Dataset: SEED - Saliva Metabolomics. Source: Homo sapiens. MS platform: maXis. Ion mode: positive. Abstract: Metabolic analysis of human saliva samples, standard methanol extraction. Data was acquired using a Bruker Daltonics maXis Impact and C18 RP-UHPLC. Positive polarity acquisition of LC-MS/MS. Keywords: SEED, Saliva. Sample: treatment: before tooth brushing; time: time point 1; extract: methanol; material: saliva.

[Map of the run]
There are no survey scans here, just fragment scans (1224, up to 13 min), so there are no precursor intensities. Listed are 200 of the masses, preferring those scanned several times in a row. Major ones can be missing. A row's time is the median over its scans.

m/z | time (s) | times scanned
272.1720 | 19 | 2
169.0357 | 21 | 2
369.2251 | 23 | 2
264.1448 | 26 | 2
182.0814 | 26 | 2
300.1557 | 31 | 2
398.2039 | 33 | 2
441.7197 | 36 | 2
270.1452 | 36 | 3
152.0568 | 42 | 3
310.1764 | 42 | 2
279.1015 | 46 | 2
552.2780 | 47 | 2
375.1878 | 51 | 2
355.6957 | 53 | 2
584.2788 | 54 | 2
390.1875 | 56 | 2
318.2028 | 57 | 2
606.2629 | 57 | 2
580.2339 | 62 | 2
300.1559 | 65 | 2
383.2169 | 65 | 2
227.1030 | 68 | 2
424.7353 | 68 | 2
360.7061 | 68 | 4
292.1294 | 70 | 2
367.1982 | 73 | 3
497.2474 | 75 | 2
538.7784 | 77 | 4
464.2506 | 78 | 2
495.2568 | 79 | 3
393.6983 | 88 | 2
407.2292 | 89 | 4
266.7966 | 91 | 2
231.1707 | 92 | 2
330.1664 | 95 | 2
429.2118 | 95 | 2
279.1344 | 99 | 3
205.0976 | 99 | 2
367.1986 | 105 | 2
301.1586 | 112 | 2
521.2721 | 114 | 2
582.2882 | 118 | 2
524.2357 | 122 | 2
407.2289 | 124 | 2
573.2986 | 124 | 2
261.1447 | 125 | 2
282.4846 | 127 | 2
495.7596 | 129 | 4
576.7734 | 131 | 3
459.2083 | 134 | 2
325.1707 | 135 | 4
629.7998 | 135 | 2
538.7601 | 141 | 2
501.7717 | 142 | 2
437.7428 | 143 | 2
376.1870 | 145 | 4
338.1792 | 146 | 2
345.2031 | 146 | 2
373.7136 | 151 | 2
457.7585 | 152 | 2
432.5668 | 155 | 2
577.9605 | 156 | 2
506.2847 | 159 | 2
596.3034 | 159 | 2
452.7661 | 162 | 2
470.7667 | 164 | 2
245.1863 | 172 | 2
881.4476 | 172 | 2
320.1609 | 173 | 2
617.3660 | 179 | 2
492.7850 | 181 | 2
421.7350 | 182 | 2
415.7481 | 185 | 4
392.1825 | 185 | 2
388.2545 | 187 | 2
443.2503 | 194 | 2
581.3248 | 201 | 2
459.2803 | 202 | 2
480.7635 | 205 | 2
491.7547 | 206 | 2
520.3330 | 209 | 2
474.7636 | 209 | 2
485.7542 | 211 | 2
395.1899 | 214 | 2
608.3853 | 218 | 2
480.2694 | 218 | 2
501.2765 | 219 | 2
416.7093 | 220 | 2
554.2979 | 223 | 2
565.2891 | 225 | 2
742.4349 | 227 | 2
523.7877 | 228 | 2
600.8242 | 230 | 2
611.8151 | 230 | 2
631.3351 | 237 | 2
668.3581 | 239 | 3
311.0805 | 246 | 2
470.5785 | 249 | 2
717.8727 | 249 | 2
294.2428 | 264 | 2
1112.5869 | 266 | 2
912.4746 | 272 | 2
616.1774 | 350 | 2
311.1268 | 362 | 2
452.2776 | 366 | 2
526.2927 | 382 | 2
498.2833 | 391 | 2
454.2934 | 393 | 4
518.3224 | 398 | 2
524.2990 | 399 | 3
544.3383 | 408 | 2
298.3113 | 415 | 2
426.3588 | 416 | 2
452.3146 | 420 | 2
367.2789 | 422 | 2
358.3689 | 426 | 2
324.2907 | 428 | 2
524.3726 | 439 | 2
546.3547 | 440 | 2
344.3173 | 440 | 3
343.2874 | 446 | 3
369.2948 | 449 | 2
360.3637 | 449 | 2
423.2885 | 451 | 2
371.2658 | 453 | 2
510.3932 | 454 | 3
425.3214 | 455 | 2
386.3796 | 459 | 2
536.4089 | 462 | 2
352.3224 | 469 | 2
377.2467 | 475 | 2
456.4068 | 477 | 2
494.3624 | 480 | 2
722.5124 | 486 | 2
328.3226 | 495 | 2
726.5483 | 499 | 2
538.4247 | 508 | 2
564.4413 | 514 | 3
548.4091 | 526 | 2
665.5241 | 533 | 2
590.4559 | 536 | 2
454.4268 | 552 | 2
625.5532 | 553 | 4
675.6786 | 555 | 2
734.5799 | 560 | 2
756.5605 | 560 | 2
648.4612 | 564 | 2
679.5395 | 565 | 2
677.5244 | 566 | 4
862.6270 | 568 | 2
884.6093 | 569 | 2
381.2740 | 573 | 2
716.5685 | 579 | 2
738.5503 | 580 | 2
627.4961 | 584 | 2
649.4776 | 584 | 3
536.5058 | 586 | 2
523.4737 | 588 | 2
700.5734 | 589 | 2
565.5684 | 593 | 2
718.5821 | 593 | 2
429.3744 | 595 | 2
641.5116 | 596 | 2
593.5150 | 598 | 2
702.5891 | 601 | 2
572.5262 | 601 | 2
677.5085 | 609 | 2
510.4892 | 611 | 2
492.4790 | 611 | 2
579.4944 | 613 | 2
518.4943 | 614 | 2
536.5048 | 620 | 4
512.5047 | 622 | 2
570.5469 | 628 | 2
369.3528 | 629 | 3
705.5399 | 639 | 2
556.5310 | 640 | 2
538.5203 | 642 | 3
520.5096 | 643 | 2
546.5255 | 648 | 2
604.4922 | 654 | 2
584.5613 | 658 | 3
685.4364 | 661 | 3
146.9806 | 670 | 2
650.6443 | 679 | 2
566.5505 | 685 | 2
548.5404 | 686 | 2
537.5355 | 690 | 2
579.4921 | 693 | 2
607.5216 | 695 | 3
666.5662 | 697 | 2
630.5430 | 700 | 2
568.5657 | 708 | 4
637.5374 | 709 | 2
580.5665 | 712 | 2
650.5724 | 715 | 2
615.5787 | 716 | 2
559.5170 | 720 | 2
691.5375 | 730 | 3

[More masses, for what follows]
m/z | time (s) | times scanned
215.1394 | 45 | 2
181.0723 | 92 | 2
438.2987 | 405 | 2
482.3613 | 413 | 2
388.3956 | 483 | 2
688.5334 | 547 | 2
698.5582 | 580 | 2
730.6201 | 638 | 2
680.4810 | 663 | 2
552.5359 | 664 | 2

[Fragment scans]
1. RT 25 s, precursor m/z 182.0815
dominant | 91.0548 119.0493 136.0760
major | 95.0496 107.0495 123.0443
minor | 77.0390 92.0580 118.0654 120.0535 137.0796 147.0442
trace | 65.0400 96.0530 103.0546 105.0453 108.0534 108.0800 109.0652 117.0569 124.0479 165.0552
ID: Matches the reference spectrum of Tyrosine. Formula C9H11NO3, ion [M+H]+, structure c1(O)ccc(CC(N)C(=O)O)cc1.
Peaks:
  77.0390: C6H5+ phenyl
  91.0548: C7H7+ benzyl/tropylium
  95.0496: C6H7O+ (piece *c1ccc(O)cc1)
  103.0546: C8H7+ loss of CH5NO3
  107.0495: C7H7O+ hydroxybenzyl
  109.0652: C7H9O+ (piece *Cc1ccc(O)cc1)
  118.0654: C8H8N+ loss of CH2O2 + H2O
  119.0493: C8H7O+ loss of CH5NO2
  123.0443: C7H7O2+ loss of C2H5NO
  136.0760: C8H10NO+ tyrosine immonium
  147.0442: C9H7O2+ loss of H2O + NH3
  165.0552: C9H9O3+ loss of NH3

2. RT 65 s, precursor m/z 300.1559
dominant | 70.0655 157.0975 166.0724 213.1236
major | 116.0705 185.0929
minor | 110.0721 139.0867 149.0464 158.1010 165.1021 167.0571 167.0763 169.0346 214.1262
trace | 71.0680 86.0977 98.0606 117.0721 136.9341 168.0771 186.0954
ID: [M+H]+ of C13H21N3O5; probably Ser-Pro-Pro, NC(CO)C(=O)N1CCCC1C(=O)N1CCCC1C(=O)O or a near isomer. (p = 0.75).
Peaks:
  70.0655: C4H8N+
  110.0721: C5H8N3+
  116.0705: C5H10NO2+
  139.0867: C7H11N2O+
  157.0975: C7H13N2O2+
  165.1021: C9H13N2O+
  166.0724: C5H12NO5+
  185.0929: C8H13N2O3+
  213.1236: C10H17N2O3+ loss of C3H5NO2

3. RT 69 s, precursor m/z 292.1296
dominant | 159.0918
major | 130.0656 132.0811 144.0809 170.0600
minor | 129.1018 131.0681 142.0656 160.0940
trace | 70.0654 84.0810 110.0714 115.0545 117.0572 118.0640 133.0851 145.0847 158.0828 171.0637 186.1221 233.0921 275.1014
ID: [M+H]+ of C14H17N3O4; probably Trp-Ser, NC(Cc1c[nH]c2ccccc12)C(=O)NC(CO)C(=O)O or a near isomer. (p = 0.74).
Peaks:
  129.1018: C6H13N2O+
  130.0656: C9H8N+
  132.0811: C9H10N+
  142.0656: C10H8N+
  144.0809: C10H10N+
  159.0918: C10H11N2+
  170.0600: C11H8NO+

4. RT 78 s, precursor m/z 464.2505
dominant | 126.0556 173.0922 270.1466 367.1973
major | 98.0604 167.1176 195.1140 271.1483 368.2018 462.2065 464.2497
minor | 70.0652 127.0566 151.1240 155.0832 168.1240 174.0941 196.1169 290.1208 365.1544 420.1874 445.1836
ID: [M+H]+ of C22H33N5O6; probably O=C(O)CNC(=O)C1CCCN1C(=O)C1CCCN1C(=O)C1CCCN1C(=O)C1CCCN1 or a near isomer. (p = 0.72).
Peaks:
  70.0652: C4H8N+
  98.0604: C5H8NO+
  126.0556: C6H8NO2+
  151.1240: C9H15N2+
  167.1176: C9H15N2O+
  168.1240: C7H14N5+
  173.0922: C7H13N2O3+
  195.1140: C10H15N2O2+
  270.1466: C12H20N3O4+
  367.1973: C17H27N4O5+ loss of C5H7NO
  420.1874: C19H26N5O6+ loss of C3H8
  464.2497: precursor

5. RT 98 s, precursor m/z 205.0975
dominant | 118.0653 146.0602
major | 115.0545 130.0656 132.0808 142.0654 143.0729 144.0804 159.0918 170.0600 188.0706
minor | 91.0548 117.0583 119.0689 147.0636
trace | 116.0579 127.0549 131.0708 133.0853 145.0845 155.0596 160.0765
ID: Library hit: Tryptophan; C11H12N2O2; [M+H]+; OC(=O)C(N)Cc1c[nH]c2ccccc12.
Peaks:
  91.0548: C7H7+
  115.0545: C9H7+ loss of C2H6N2O2
  117.0583: C8H7N+•
  118.0653: C8H8N+ (piece *c1c[nH]c2ccccc12)
  127.0549: C10H7+ loss of CH6N2O2
  130.0656: C9H8N+ indolylmethyl (quinolinium)
  132.0808: C9H10N+ (piece *Cc1c[nH]c2ccccc12)
  142.0654: C10H8N+ loss of CH5NO2
  143.0729: C10H9N+•
  144.0804: C10H10N+ loss of CH3NO2
  146.0602: C9H8NO+ loss of C2H5NO
  159.0918: C10H11N2+ tryptophan immonium
  170.0600: C11H8NO+ loss of H2O + NH3
  188.0706: C11H10NO2+ loss of NH3

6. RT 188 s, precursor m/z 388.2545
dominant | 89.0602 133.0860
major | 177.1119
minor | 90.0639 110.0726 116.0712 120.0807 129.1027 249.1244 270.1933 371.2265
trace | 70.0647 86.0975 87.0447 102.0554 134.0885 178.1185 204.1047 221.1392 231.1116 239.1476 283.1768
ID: Likely Octaethylene glycol, OCCOCCOCCOCCOCCOCCOCCOCCO (C16H34O9, [M+NH4]+). (p = 0.87). Likely class: Organooxygen compounds.
Candidates for C16H34O9 [M+NH4]+, with the chance of each:
  Octaethylene glycol, OCCOCCOCCOCCOCCOCCOCCOCCO (0.87)
  other (0.13)
Peaks:
  89.0602: C4H9O2+ (piece *CCOCCO)
  133.0860: C6H13O3+ (piece *CCOCCOCCO)
  177.1119: C8H17O4+ (piece *CCOCCOCCOCCO)

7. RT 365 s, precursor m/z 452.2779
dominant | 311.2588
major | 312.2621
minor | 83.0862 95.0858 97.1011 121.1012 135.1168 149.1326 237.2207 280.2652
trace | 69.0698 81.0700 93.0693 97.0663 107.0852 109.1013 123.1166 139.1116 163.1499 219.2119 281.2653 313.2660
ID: LPE 16:1, C21H42NO7P, [M+H]+; lysophosphatidylethanolamine by its class-specific fragments.
Peaks:
  83.0862: C6H11+
  95.0858: C7H11+
  97.1011: C7H13+
  121.1012: C9H13+
  135.1168: C10H15+
  149.1326: C11H17+
  280.2652: C18H34NO+
  311.2588: C19H35O3+

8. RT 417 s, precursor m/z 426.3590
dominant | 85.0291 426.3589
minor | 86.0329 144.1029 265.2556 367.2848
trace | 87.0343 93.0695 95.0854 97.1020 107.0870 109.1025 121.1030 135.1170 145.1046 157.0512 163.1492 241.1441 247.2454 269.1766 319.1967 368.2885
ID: CAR 18:1, C25H47NO4, [M+H]+ (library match).
Peaks:
  85.0291: C4H5O2+
  95.0854: C7H11+
  109.1025: C8H13+
  135.1170: C10H15+
  144.1029: C7H14NO2+
  241.1441: C13H21O4+
  269.1766: C15H25O4+
  367.2848: C22H39O4+ loss of C3H9N
  426.3589: precursor

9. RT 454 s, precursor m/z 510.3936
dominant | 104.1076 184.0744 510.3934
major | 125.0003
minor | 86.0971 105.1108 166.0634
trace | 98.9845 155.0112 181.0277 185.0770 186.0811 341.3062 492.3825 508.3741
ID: Lipid LPC O-18:0 (C26H56NO6P, [M+H]+), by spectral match. The spectrum gives chain length, not branching or attachment site.
Peaks:
  86.0971: C5H12N+
  104.1076: C5H14NO+
  125.0003: C2H6O4P+
  184.0744: C5H15NO4P+
  492.3825: C26H55NO5P+ loss of H2O
  510.3934: precursor

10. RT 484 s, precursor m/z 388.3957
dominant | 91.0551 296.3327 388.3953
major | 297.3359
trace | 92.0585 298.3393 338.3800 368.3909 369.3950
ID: N-Benzyldimethylstearyl ammonium, CCCCCCCCCCCCCCCCCC[N+](C)(C)Cc1ccccc1 or a close isomer (C27H50N, [M]+). (p = 0.96).
Peaks:
  91.0551: C7H7+
  296.3327: C20H42N+ loss of C7H8
  388.3953: precursor

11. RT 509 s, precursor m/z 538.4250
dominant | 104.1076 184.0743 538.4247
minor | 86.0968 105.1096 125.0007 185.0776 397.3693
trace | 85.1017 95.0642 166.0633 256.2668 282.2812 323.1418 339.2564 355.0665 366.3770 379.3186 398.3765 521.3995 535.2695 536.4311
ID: Tentatively the lipid LPC O-20:0 (C28H60NO6P, [M+H]+). (p = 0.67).
Peaks:
  86.0968: C5H12N+
  104.1076: C5H14NO+
  125.0007: C2H6O4P+
  184.0743: C5H15NO4P+
  397.3693: C25H49O3+
  538.4247: precursor

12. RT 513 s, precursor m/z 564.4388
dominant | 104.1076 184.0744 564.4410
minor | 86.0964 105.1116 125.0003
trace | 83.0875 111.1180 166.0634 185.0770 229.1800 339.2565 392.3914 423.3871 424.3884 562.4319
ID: Tentatively the lipid LPC O-22:1 (C30H62NO6P, [M+H]+). (p = 0.94).
Peaks:
  86.0964: C5H12N+
  104.1076: C5H14NO+
  125.0003: C2H6O4P+
  184.0744: C5H15NO4P+
  564.4410: precursor

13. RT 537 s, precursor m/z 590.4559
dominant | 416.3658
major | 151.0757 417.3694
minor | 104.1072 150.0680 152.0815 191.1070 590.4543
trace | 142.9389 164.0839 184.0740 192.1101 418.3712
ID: Tentatively the lipid LPC O-24:2 (C32H64NO6P, [M+H]+). (p = 0.60).
Peaks:
  104.1072: C5H14NO+
  151.0757: C9H11O2+
  191.1070: C12H15O2+
  590.4543: precursor

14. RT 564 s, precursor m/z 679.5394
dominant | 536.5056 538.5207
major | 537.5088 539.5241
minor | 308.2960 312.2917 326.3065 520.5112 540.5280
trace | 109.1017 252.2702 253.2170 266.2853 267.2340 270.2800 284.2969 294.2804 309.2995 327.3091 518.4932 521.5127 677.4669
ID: [M+H]+ of PE-Cer 34:0;O3, C36H75N2O7P. (p = 0.97).
Peaks:
  308.2960: C20H38NO+
  312.2917: C19H38NO2+
  326.3065: C20H40NO2+
  520.5112: C34H66NO2+
  536.5056: C34H66NO3+
  538.5207: C34H68NO3+

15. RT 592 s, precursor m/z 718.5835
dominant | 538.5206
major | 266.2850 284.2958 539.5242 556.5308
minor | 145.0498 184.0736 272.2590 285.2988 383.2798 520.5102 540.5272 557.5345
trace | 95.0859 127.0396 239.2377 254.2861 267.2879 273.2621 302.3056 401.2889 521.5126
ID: Likely the lipid HexCer 34:0;O3 (C40H79NO9, [M+H]+). (p = 0.76).
Peaks:
  145.0498: C6H9O4+
  266.2850: C18H36N+
  272.2590: C16H34NO2+
  284.2958: C18H38NO+
  383.2798: C22H39O5+
  520.5102: C34H66NO2+
  538.5206: C34H68NO3+
  556.5308: C34H70NO4+

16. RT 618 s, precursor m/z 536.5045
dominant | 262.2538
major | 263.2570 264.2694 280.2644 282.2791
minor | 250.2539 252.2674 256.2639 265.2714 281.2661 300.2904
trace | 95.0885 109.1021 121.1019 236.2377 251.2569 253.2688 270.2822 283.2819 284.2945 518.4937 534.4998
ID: Level 3: Cer 34:2;O2 | C34H65NO3 | [M+H]+.
Peaks:
  250.2539: C17H32N+
  256.2639: C16H34NO+
  262.2538: C18H32N+
  264.2694: C18H34N+
  280.2644: C18H34NO+
  282.2791: C18H36NO+
  300.2904: C18H38NO2+

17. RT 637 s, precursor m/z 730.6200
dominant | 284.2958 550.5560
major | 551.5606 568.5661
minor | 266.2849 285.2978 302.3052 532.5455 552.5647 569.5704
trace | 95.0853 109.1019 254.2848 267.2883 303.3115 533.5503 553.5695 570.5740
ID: Likely the lipid HexCer 36:0;O2 (C42H83NO8, [M+H]+). (p = 0.84).
Peaks:
  266.2849: C18H36N+
  284.2958: C18H38NO+
  302.3052: C18H40NO2+
  532.5455: C36H70NO+
  550.5560: C36H72NO2+
  568.5661: C36H74NO3+

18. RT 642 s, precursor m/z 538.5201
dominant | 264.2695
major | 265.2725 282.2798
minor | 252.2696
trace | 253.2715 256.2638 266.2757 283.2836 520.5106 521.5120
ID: Cer 18:1;O2/16:0, C34H67NO3, [M+H]+; ceramide by its class-specific fragments.
Peaks:
  252.2696: C17H34N+
  264.2695: C18H34N+
  282.2798: C18H36NO+

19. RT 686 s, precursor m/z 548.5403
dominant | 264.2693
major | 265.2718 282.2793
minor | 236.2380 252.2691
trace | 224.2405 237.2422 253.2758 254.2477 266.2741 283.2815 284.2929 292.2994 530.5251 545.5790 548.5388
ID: Level 3: Cer 18:1;O2/18:0 | C36H71NO3 | [M+H-H2O]+.
Peaks:
  236.2380: C16H30N+
  252.2691: C17H34N+
  264.2693: C18H34N+
  282.2793: C18H36NO+
  548.5388: precursor

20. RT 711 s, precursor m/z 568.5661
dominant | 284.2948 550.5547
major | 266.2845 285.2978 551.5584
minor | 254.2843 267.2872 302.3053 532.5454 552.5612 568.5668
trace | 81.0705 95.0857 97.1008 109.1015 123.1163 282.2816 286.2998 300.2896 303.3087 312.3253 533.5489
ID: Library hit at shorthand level: Cer 36:0;O2 | C36H73NO3 | [M+H]+.
Peaks:
  266.2845: C18H36N+
  284.2948: C18H38NO+
  302.3053: C18H40NO2+
  532.5454: C36H70NO+ loss of 2 H2O
  568.5668: precursor

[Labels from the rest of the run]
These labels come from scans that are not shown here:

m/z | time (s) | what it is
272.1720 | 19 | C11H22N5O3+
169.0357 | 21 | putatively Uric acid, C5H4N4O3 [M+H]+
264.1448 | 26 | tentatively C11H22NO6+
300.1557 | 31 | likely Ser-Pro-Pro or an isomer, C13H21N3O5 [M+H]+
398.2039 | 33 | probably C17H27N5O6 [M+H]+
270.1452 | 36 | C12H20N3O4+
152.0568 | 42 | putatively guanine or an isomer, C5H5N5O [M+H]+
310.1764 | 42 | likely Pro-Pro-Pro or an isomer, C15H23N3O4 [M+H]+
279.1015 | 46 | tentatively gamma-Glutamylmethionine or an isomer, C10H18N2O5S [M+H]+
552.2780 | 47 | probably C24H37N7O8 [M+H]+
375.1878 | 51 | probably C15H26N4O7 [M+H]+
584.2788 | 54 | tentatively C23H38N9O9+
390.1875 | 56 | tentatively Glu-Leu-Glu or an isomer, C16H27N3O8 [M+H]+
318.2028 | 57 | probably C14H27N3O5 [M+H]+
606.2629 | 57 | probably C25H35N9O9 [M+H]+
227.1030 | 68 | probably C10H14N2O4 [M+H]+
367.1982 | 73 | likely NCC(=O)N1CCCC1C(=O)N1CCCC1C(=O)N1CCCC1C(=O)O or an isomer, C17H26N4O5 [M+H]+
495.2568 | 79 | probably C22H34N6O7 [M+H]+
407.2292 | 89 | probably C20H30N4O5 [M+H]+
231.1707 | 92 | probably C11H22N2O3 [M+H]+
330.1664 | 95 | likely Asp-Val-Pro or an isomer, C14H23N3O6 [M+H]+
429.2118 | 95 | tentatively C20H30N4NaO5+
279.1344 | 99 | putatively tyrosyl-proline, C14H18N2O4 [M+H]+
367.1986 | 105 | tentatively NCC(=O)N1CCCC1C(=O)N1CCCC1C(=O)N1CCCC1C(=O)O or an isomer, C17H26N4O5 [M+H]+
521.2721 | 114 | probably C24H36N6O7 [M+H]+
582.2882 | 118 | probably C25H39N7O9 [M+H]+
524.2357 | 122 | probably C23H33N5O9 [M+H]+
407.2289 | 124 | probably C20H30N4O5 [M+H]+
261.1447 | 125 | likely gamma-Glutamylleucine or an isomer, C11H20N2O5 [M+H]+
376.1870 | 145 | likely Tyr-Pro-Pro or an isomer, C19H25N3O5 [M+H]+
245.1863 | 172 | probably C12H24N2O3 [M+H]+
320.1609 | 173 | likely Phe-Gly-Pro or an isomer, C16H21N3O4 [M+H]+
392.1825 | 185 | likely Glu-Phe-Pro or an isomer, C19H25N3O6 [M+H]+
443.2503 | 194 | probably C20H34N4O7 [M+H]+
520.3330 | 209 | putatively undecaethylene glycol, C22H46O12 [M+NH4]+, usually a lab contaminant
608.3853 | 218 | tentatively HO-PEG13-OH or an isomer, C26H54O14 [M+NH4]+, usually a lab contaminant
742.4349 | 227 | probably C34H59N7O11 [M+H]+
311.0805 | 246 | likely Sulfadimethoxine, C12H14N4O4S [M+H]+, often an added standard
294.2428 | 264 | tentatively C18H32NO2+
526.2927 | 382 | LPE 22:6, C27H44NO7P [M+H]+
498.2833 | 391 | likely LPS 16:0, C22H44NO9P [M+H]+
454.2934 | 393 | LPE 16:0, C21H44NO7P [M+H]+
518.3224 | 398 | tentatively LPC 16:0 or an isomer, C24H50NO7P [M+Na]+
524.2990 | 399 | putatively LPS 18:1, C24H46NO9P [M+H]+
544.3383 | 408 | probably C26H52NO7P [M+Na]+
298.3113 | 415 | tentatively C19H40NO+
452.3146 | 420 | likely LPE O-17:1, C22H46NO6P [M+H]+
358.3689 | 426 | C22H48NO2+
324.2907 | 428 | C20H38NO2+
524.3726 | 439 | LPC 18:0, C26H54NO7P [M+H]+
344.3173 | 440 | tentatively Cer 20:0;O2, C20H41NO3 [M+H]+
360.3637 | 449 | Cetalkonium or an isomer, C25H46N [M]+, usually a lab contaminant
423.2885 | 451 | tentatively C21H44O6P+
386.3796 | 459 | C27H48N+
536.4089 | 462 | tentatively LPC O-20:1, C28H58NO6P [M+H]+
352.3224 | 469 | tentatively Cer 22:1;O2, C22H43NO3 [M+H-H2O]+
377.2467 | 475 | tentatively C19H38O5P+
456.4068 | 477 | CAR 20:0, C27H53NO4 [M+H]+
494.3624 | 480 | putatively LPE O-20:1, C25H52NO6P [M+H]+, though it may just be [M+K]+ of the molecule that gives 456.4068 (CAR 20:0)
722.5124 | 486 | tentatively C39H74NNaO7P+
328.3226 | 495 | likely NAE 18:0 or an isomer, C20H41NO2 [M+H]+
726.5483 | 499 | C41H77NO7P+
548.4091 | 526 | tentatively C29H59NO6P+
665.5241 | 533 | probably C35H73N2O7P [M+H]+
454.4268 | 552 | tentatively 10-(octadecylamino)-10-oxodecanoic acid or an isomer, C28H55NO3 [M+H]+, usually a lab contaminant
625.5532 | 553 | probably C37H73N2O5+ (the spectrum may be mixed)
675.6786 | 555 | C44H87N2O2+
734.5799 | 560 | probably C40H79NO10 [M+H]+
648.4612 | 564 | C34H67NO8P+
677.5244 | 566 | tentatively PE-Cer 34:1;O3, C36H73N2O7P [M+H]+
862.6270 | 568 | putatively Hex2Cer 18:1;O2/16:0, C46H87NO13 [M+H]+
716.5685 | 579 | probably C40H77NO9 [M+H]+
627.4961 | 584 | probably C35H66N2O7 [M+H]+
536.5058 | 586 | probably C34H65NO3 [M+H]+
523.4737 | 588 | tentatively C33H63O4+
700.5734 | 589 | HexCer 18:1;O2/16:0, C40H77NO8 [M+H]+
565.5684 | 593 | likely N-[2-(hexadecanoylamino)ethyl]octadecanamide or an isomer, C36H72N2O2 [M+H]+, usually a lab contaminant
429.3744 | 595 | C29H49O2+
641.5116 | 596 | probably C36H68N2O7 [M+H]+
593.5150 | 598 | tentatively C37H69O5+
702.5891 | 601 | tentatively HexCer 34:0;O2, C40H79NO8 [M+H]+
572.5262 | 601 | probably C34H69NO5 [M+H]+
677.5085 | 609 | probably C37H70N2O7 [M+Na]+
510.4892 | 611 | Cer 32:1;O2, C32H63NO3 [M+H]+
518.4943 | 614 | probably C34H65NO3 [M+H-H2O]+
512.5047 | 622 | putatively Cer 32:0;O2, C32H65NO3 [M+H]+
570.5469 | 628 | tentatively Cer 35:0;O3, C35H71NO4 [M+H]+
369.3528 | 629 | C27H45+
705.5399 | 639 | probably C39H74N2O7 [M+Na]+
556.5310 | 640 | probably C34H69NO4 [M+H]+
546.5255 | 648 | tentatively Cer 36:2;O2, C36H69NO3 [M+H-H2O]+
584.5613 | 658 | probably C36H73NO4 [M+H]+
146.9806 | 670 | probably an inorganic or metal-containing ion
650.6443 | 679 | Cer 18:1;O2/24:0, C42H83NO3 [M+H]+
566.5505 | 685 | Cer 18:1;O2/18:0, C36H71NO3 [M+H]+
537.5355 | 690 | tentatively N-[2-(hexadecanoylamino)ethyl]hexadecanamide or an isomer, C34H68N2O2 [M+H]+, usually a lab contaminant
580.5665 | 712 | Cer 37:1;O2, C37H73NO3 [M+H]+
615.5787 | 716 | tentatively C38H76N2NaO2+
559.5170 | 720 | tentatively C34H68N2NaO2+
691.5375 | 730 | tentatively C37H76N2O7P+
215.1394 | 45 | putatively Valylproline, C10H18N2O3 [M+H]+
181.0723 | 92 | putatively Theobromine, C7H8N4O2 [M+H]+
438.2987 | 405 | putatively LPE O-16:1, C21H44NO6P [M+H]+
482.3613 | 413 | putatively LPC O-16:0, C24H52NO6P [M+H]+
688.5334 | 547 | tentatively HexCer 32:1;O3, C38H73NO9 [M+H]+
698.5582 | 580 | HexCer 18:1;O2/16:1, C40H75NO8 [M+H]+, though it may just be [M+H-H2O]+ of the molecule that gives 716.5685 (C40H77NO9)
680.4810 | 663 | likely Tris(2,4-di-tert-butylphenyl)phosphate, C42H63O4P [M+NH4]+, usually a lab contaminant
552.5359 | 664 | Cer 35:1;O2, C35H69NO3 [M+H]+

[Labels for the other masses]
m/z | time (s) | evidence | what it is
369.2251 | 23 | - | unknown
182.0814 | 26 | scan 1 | putatively Tyrosine, C9H11NO3 [M+H]+
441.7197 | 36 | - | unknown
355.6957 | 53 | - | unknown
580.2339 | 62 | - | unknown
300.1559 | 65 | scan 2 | likely Ser-Pro-Pro or an isomer, C13H21N3O5 [M+H]+
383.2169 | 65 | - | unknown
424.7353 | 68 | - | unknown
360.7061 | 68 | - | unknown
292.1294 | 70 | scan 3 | likely Trp-Ser or an isomer, C14H17N3O4 [M+H]+
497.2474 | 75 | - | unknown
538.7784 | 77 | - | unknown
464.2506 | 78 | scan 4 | likely O=C(O)CNC(=O)C1CCCN1C(=O)C1CCCN1C(=O)C1CCCN1C(=O)C1CCCN1 or an isomer, C22H33N5O6 [M+H]+
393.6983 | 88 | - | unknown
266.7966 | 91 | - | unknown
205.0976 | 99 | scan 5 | putatively Tryptophan, C11H12N2O2 [M+H]+
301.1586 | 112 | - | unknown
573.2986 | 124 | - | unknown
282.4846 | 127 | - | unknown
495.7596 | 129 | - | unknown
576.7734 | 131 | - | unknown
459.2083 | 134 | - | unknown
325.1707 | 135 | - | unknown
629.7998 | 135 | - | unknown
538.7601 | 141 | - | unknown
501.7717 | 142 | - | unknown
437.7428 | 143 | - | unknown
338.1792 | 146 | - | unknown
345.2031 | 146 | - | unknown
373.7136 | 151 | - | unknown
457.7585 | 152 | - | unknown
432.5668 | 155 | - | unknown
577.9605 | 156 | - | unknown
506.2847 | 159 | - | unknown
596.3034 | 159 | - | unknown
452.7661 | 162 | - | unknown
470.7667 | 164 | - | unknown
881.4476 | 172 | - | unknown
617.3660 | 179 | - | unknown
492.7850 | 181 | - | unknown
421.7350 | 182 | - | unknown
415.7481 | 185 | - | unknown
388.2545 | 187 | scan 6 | likely Octaethylene glycol, C16H34O9 [M+NH4]+, usually a lab contaminant
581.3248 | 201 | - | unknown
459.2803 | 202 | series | likely a PEG-type polymer or detergent, one of a series with steps of C2H4O
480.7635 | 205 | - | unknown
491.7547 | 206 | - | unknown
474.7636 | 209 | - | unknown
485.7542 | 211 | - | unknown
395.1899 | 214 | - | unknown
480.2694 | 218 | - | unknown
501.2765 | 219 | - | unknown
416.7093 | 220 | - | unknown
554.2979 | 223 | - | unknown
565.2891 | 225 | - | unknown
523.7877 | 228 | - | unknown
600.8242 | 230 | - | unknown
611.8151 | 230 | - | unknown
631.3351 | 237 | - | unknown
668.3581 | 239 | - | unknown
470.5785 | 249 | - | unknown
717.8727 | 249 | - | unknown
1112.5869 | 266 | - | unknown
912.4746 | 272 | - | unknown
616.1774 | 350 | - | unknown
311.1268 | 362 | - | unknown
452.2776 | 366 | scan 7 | LPE 16:1, C21H42NO7P [M+H]+
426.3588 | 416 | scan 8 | putatively CAR 18:1, C25H47NO4 [M+H]+
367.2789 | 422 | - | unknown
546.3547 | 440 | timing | probably [M+Na]+ of the molecule that gives 524.3726 (LPC 18:0)
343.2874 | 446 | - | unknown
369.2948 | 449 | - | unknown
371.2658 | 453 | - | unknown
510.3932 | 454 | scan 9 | putatively LPC O-18:0, C26H56NO6P [M+H]+
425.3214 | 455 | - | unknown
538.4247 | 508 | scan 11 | tentatively LPC O-20:0, C28H60NO6P [M+H]+
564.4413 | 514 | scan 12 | tentatively LPC O-22:1, C30H62NO6P [M+H]+
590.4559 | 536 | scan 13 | tentatively LPC O-24:2, C32H64NO6P [M+H]+
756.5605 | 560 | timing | probably [M+Na]+ of the molecule that gives 734.5799 (C40H79NO10)
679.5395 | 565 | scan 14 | PE-Cer 34:0;O3, C36H75N2O7P [M+H]+
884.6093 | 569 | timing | probably [M+Na]+ of the molecule that gives 862.6270 (putatively Hex2Cer 18:1;O2/16:0)
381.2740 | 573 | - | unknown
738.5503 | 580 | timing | probably [M+Na]+ of the molecule that gives 716.5685 (C40H77NO9)
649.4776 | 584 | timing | probably [M+Na]+ of the molecule that gives 627.4961 (C35H66N2O7)
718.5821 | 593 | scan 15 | likely HexCer 34:0;O3, C40H79NO9 [M+H]+
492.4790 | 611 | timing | probably [M+H-H2O]+ of the molecule that gives 510.4892 (Cer 32:1;O2)
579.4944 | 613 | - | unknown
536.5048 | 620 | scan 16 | Cer 34:2;O2, C34H65NO3 [M+H]+
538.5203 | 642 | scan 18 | Cer 18:1;O2/16:0, C34H67NO3 [M+H]+
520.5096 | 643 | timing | probably [M+H-H2O]+ of the molecule that gives 538.5203 (Cer 18:1;O2/16:0)
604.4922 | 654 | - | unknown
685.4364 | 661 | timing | probably [M+Na]+ of the molecule that gives 680.4810 (likely Tris(2,4-di-tert-butylphenyl)phosphate), usually a lab contaminant
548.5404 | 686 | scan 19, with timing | probably [M+H-H2O]+ of the molecule that gives 566.5505 (Cer 18:1;O2/18:0)
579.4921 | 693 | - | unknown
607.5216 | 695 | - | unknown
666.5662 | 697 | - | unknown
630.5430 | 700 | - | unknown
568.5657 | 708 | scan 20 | putatively Cer 36:0;O2, C36H73NO3 [M+H]+
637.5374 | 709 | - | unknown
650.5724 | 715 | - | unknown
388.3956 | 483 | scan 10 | N-Benzyldimethylstearyl ammonium or an isomer, C27H50N [M]+, usually a lab contaminant
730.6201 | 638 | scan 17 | likely HexCer 36:0;O2, C42H83NO8 [M+H]+

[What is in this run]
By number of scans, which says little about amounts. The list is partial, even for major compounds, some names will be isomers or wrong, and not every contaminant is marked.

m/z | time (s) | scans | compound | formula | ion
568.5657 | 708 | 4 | putatively Cer 36:0;O2 | C36H73NO3 | [M+H]+
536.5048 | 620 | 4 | Cer 34:2;O2 | C34H65NO3 | [M+H]+
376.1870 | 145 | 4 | likely Tyr-Pro-Pro or an isomer | C19H25N3O5 | [M+H]+
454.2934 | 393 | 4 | LPE 16:0 | C21H44NO7P | [M+H]+
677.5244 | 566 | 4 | tentatively PE-Cer 34:1;O3 | C36H73N2O7P | [M+H]+
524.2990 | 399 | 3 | putatively LPS 18:1 | C24H46NO9P | [M+H]+
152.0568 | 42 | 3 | putatively guanine or an isomer | C5H5N5O | [M+H]+
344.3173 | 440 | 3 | tentatively Cer 20:0;O2 | C20H41NO3 | [M+H]+
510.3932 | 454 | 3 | putatively LPC O-18:0 | C26H56NO6P | [M+H]+
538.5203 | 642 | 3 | Cer 18:1;O2/16:0 | C34H67NO3 | [M+H]+
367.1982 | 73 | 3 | likely NCC(=O)N1CCCC1C(=O)N1CCCC1C(=O)N1CCCC1C(=O)O or an isomer | C17H26N4O5 | [M+H]+
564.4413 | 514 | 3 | tentatively LPC O-22:1 | C30H62NO6P | [M+H]+
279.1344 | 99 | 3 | putatively tyrosyl-proline | C14H18N2O4 | [M+H]+
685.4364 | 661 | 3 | likely Tris(2,4-di-tert-butylphenyl)phosphate, usually a lab contaminant | C42H63O4P | probably [M+Na]+
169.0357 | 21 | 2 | putatively Uric acid | C5H4N4O3 | [M+H]+
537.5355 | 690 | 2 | tentatively N-[2-(hexadecanoylamino)ethyl]hexadecanamide or an isomer, usually a lab contaminant | C34H68N2O2 | [M+H]+
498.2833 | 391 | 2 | likely LPS 16:0 | C22H44NO9P | [M+H]+
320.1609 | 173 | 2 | likely Phe-Gly-Pro or an isomer | C16H21N3O4 | [M+H]+
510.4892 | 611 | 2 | Cer 32:1;O2 | C32H63NO3 | [M+H]+
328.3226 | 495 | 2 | likely NAE 18:0 or an isomer | C20H41NO2 | [M+H]+
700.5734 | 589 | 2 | HexCer 18:1;O2/16:0 | C40H77NO8 | [M+H]+
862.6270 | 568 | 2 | putatively Hex2Cer 18:1;O2/16:0 | C46H87NO13 | [M+H]+
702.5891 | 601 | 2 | tentatively HexCer 34:0;O2 | C40H79NO8 | [M+H]+
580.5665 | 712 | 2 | Cer 37:1;O2 | C37H73NO3 | [M+H]+
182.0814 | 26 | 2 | putatively Tyrosine | C9H11NO3 | [M+H]+
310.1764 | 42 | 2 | likely Pro-Pro-Pro or an isomer | C15H23N3O4 | [M+H]+
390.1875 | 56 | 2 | tentatively Glu-Leu-Glu or an isomer | C16H27N3O8 | [M+H]+
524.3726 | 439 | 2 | LPC 18:0 | C26H54NO7P | [M+H]+
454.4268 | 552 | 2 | tentatively 10-(octadecylamino)-10-oxodecanoic acid or an isomer, usually a lab contaminant | C28H55NO3 | [M+H]+
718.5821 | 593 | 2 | likely HexCer 34:0;O3 | C40H79NO9 | [M+H]+
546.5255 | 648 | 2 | tentatively Cer 36:2;O2 | C36H69NO3 | [M+H-H2O]+
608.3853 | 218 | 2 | tentatively HO-PEG13-OH or an isomer, usually a lab contaminant | C26H54O14 | [M+NH4]+
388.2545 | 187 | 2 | likely Octaethylene glycol, usually a lab contaminant | C16H34O9 | [M+NH4]+
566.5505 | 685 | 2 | Cer 18:1;O2/18:0 | C36H71NO3 | [M+H]+
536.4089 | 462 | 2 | tentatively LPC O-20:1 | C28H58NO6P | [M+H]+
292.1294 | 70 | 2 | likely Trp-Ser or an isomer | C14H17N3O4 | [M+H]+
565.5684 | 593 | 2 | likely N-[2-(hexadecanoylamino)ethyl]octadecanamide or an isomer, usually a lab contaminant | C36H72N2O2 | [M+H]+
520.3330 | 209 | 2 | putatively undecaethylene glycol, usually a lab contaminant | C22H46O12 | [M+NH4]+
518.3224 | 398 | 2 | tentatively LPC 16:0 or an isomer | C24H50NO7P | [M+Na]+
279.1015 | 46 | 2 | tentatively gamma-Glutamylmethionine or an isomer | C10H18N2O5S | [M+H]+
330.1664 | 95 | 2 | likely Asp-Val-Pro or an isomer | C14H23N3O6 | [M+H]+
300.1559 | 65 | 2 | likely Ser-Pro-Pro or an isomer | C13H21N3O5 | [M+H]+
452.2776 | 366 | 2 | LPE 16:1 | C21H42NO7P | [M+H]+
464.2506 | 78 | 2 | likely O=C(O)CNC(=O)C1CCCN1C(=O)C1CCCN1C(=O)C1CCCN1C(=O)C1CCCN1 or an isomer | C22H33N5O6 | [M+H]+
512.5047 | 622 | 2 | putatively Cer 32:0;O2 | C32H65NO3 | [M+H]+
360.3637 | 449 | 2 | Cetalkonium or an isomer, usually a lab contaminant | C25H46N | [M]+
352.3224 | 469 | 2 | tentatively Cer 22:1;O2 | C22H43NO3 | [M+H-H2O]+
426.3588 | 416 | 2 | putatively CAR 18:1 | C25H47NO4 | [M+H]+
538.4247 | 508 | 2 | tentatively LPC O-20:0 | C28H60NO6P | [M+H]+
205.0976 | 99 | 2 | putatively Tryptophan | C11H12N2O2 | [M+H]+
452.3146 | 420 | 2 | likely LPE O-17:1 | C22H46NO6P | [M+H]+
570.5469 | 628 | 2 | tentatively Cer 35:0;O3 | C35H71NO4 | [M+H]+
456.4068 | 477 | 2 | CAR 20:0 | C27H53NO4 | [M+H]+
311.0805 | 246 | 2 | likely Sulfadimethoxine, often an added standard | C12H14N4O4S | [M+H]+
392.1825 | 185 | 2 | likely Glu-Phe-Pro or an isomer | C19H25N3O6 | [M+H]+
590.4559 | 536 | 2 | tentatively LPC O-24:2 | C32H64NO6P | [M+H]+
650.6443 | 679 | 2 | Cer 18:1;O2/24:0 | C42H83NO3 | [M+H]+
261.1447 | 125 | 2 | likely gamma-Glutamylleucine or an isomer | C11H20N2O5 | [M+H]+
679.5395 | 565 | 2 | PE-Cer 34:0;O3 | C36H75N2O7P | [M+H]+
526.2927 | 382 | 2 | LPE 22:6 | C27H44NO7P | [M+H]+
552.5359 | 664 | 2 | Cer 35:1;O2 | C35H69NO3 | [M+H]+
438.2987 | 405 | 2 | putatively LPE O-16:1 | C21H44NO6P | [M+H]+
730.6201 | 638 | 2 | likely HexCer 36:0;O2 | C42H83NO8 | [M+H]+
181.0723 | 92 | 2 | putatively Theobromine | C7H8N4O2 | [M+H]+
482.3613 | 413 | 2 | putatively LPC O-16:0 | C24H52NO6P | [M+H]+
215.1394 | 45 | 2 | putatively Valylproline | C10H18N2O3 | [M+H]+
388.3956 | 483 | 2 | N-Benzyldimethylstearyl ammonium or an isomer, usually a lab contaminant | C27H50N | [M]+
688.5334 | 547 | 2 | tentatively HexCer 32:1;O3 | C38H73NO9 | [M+H]+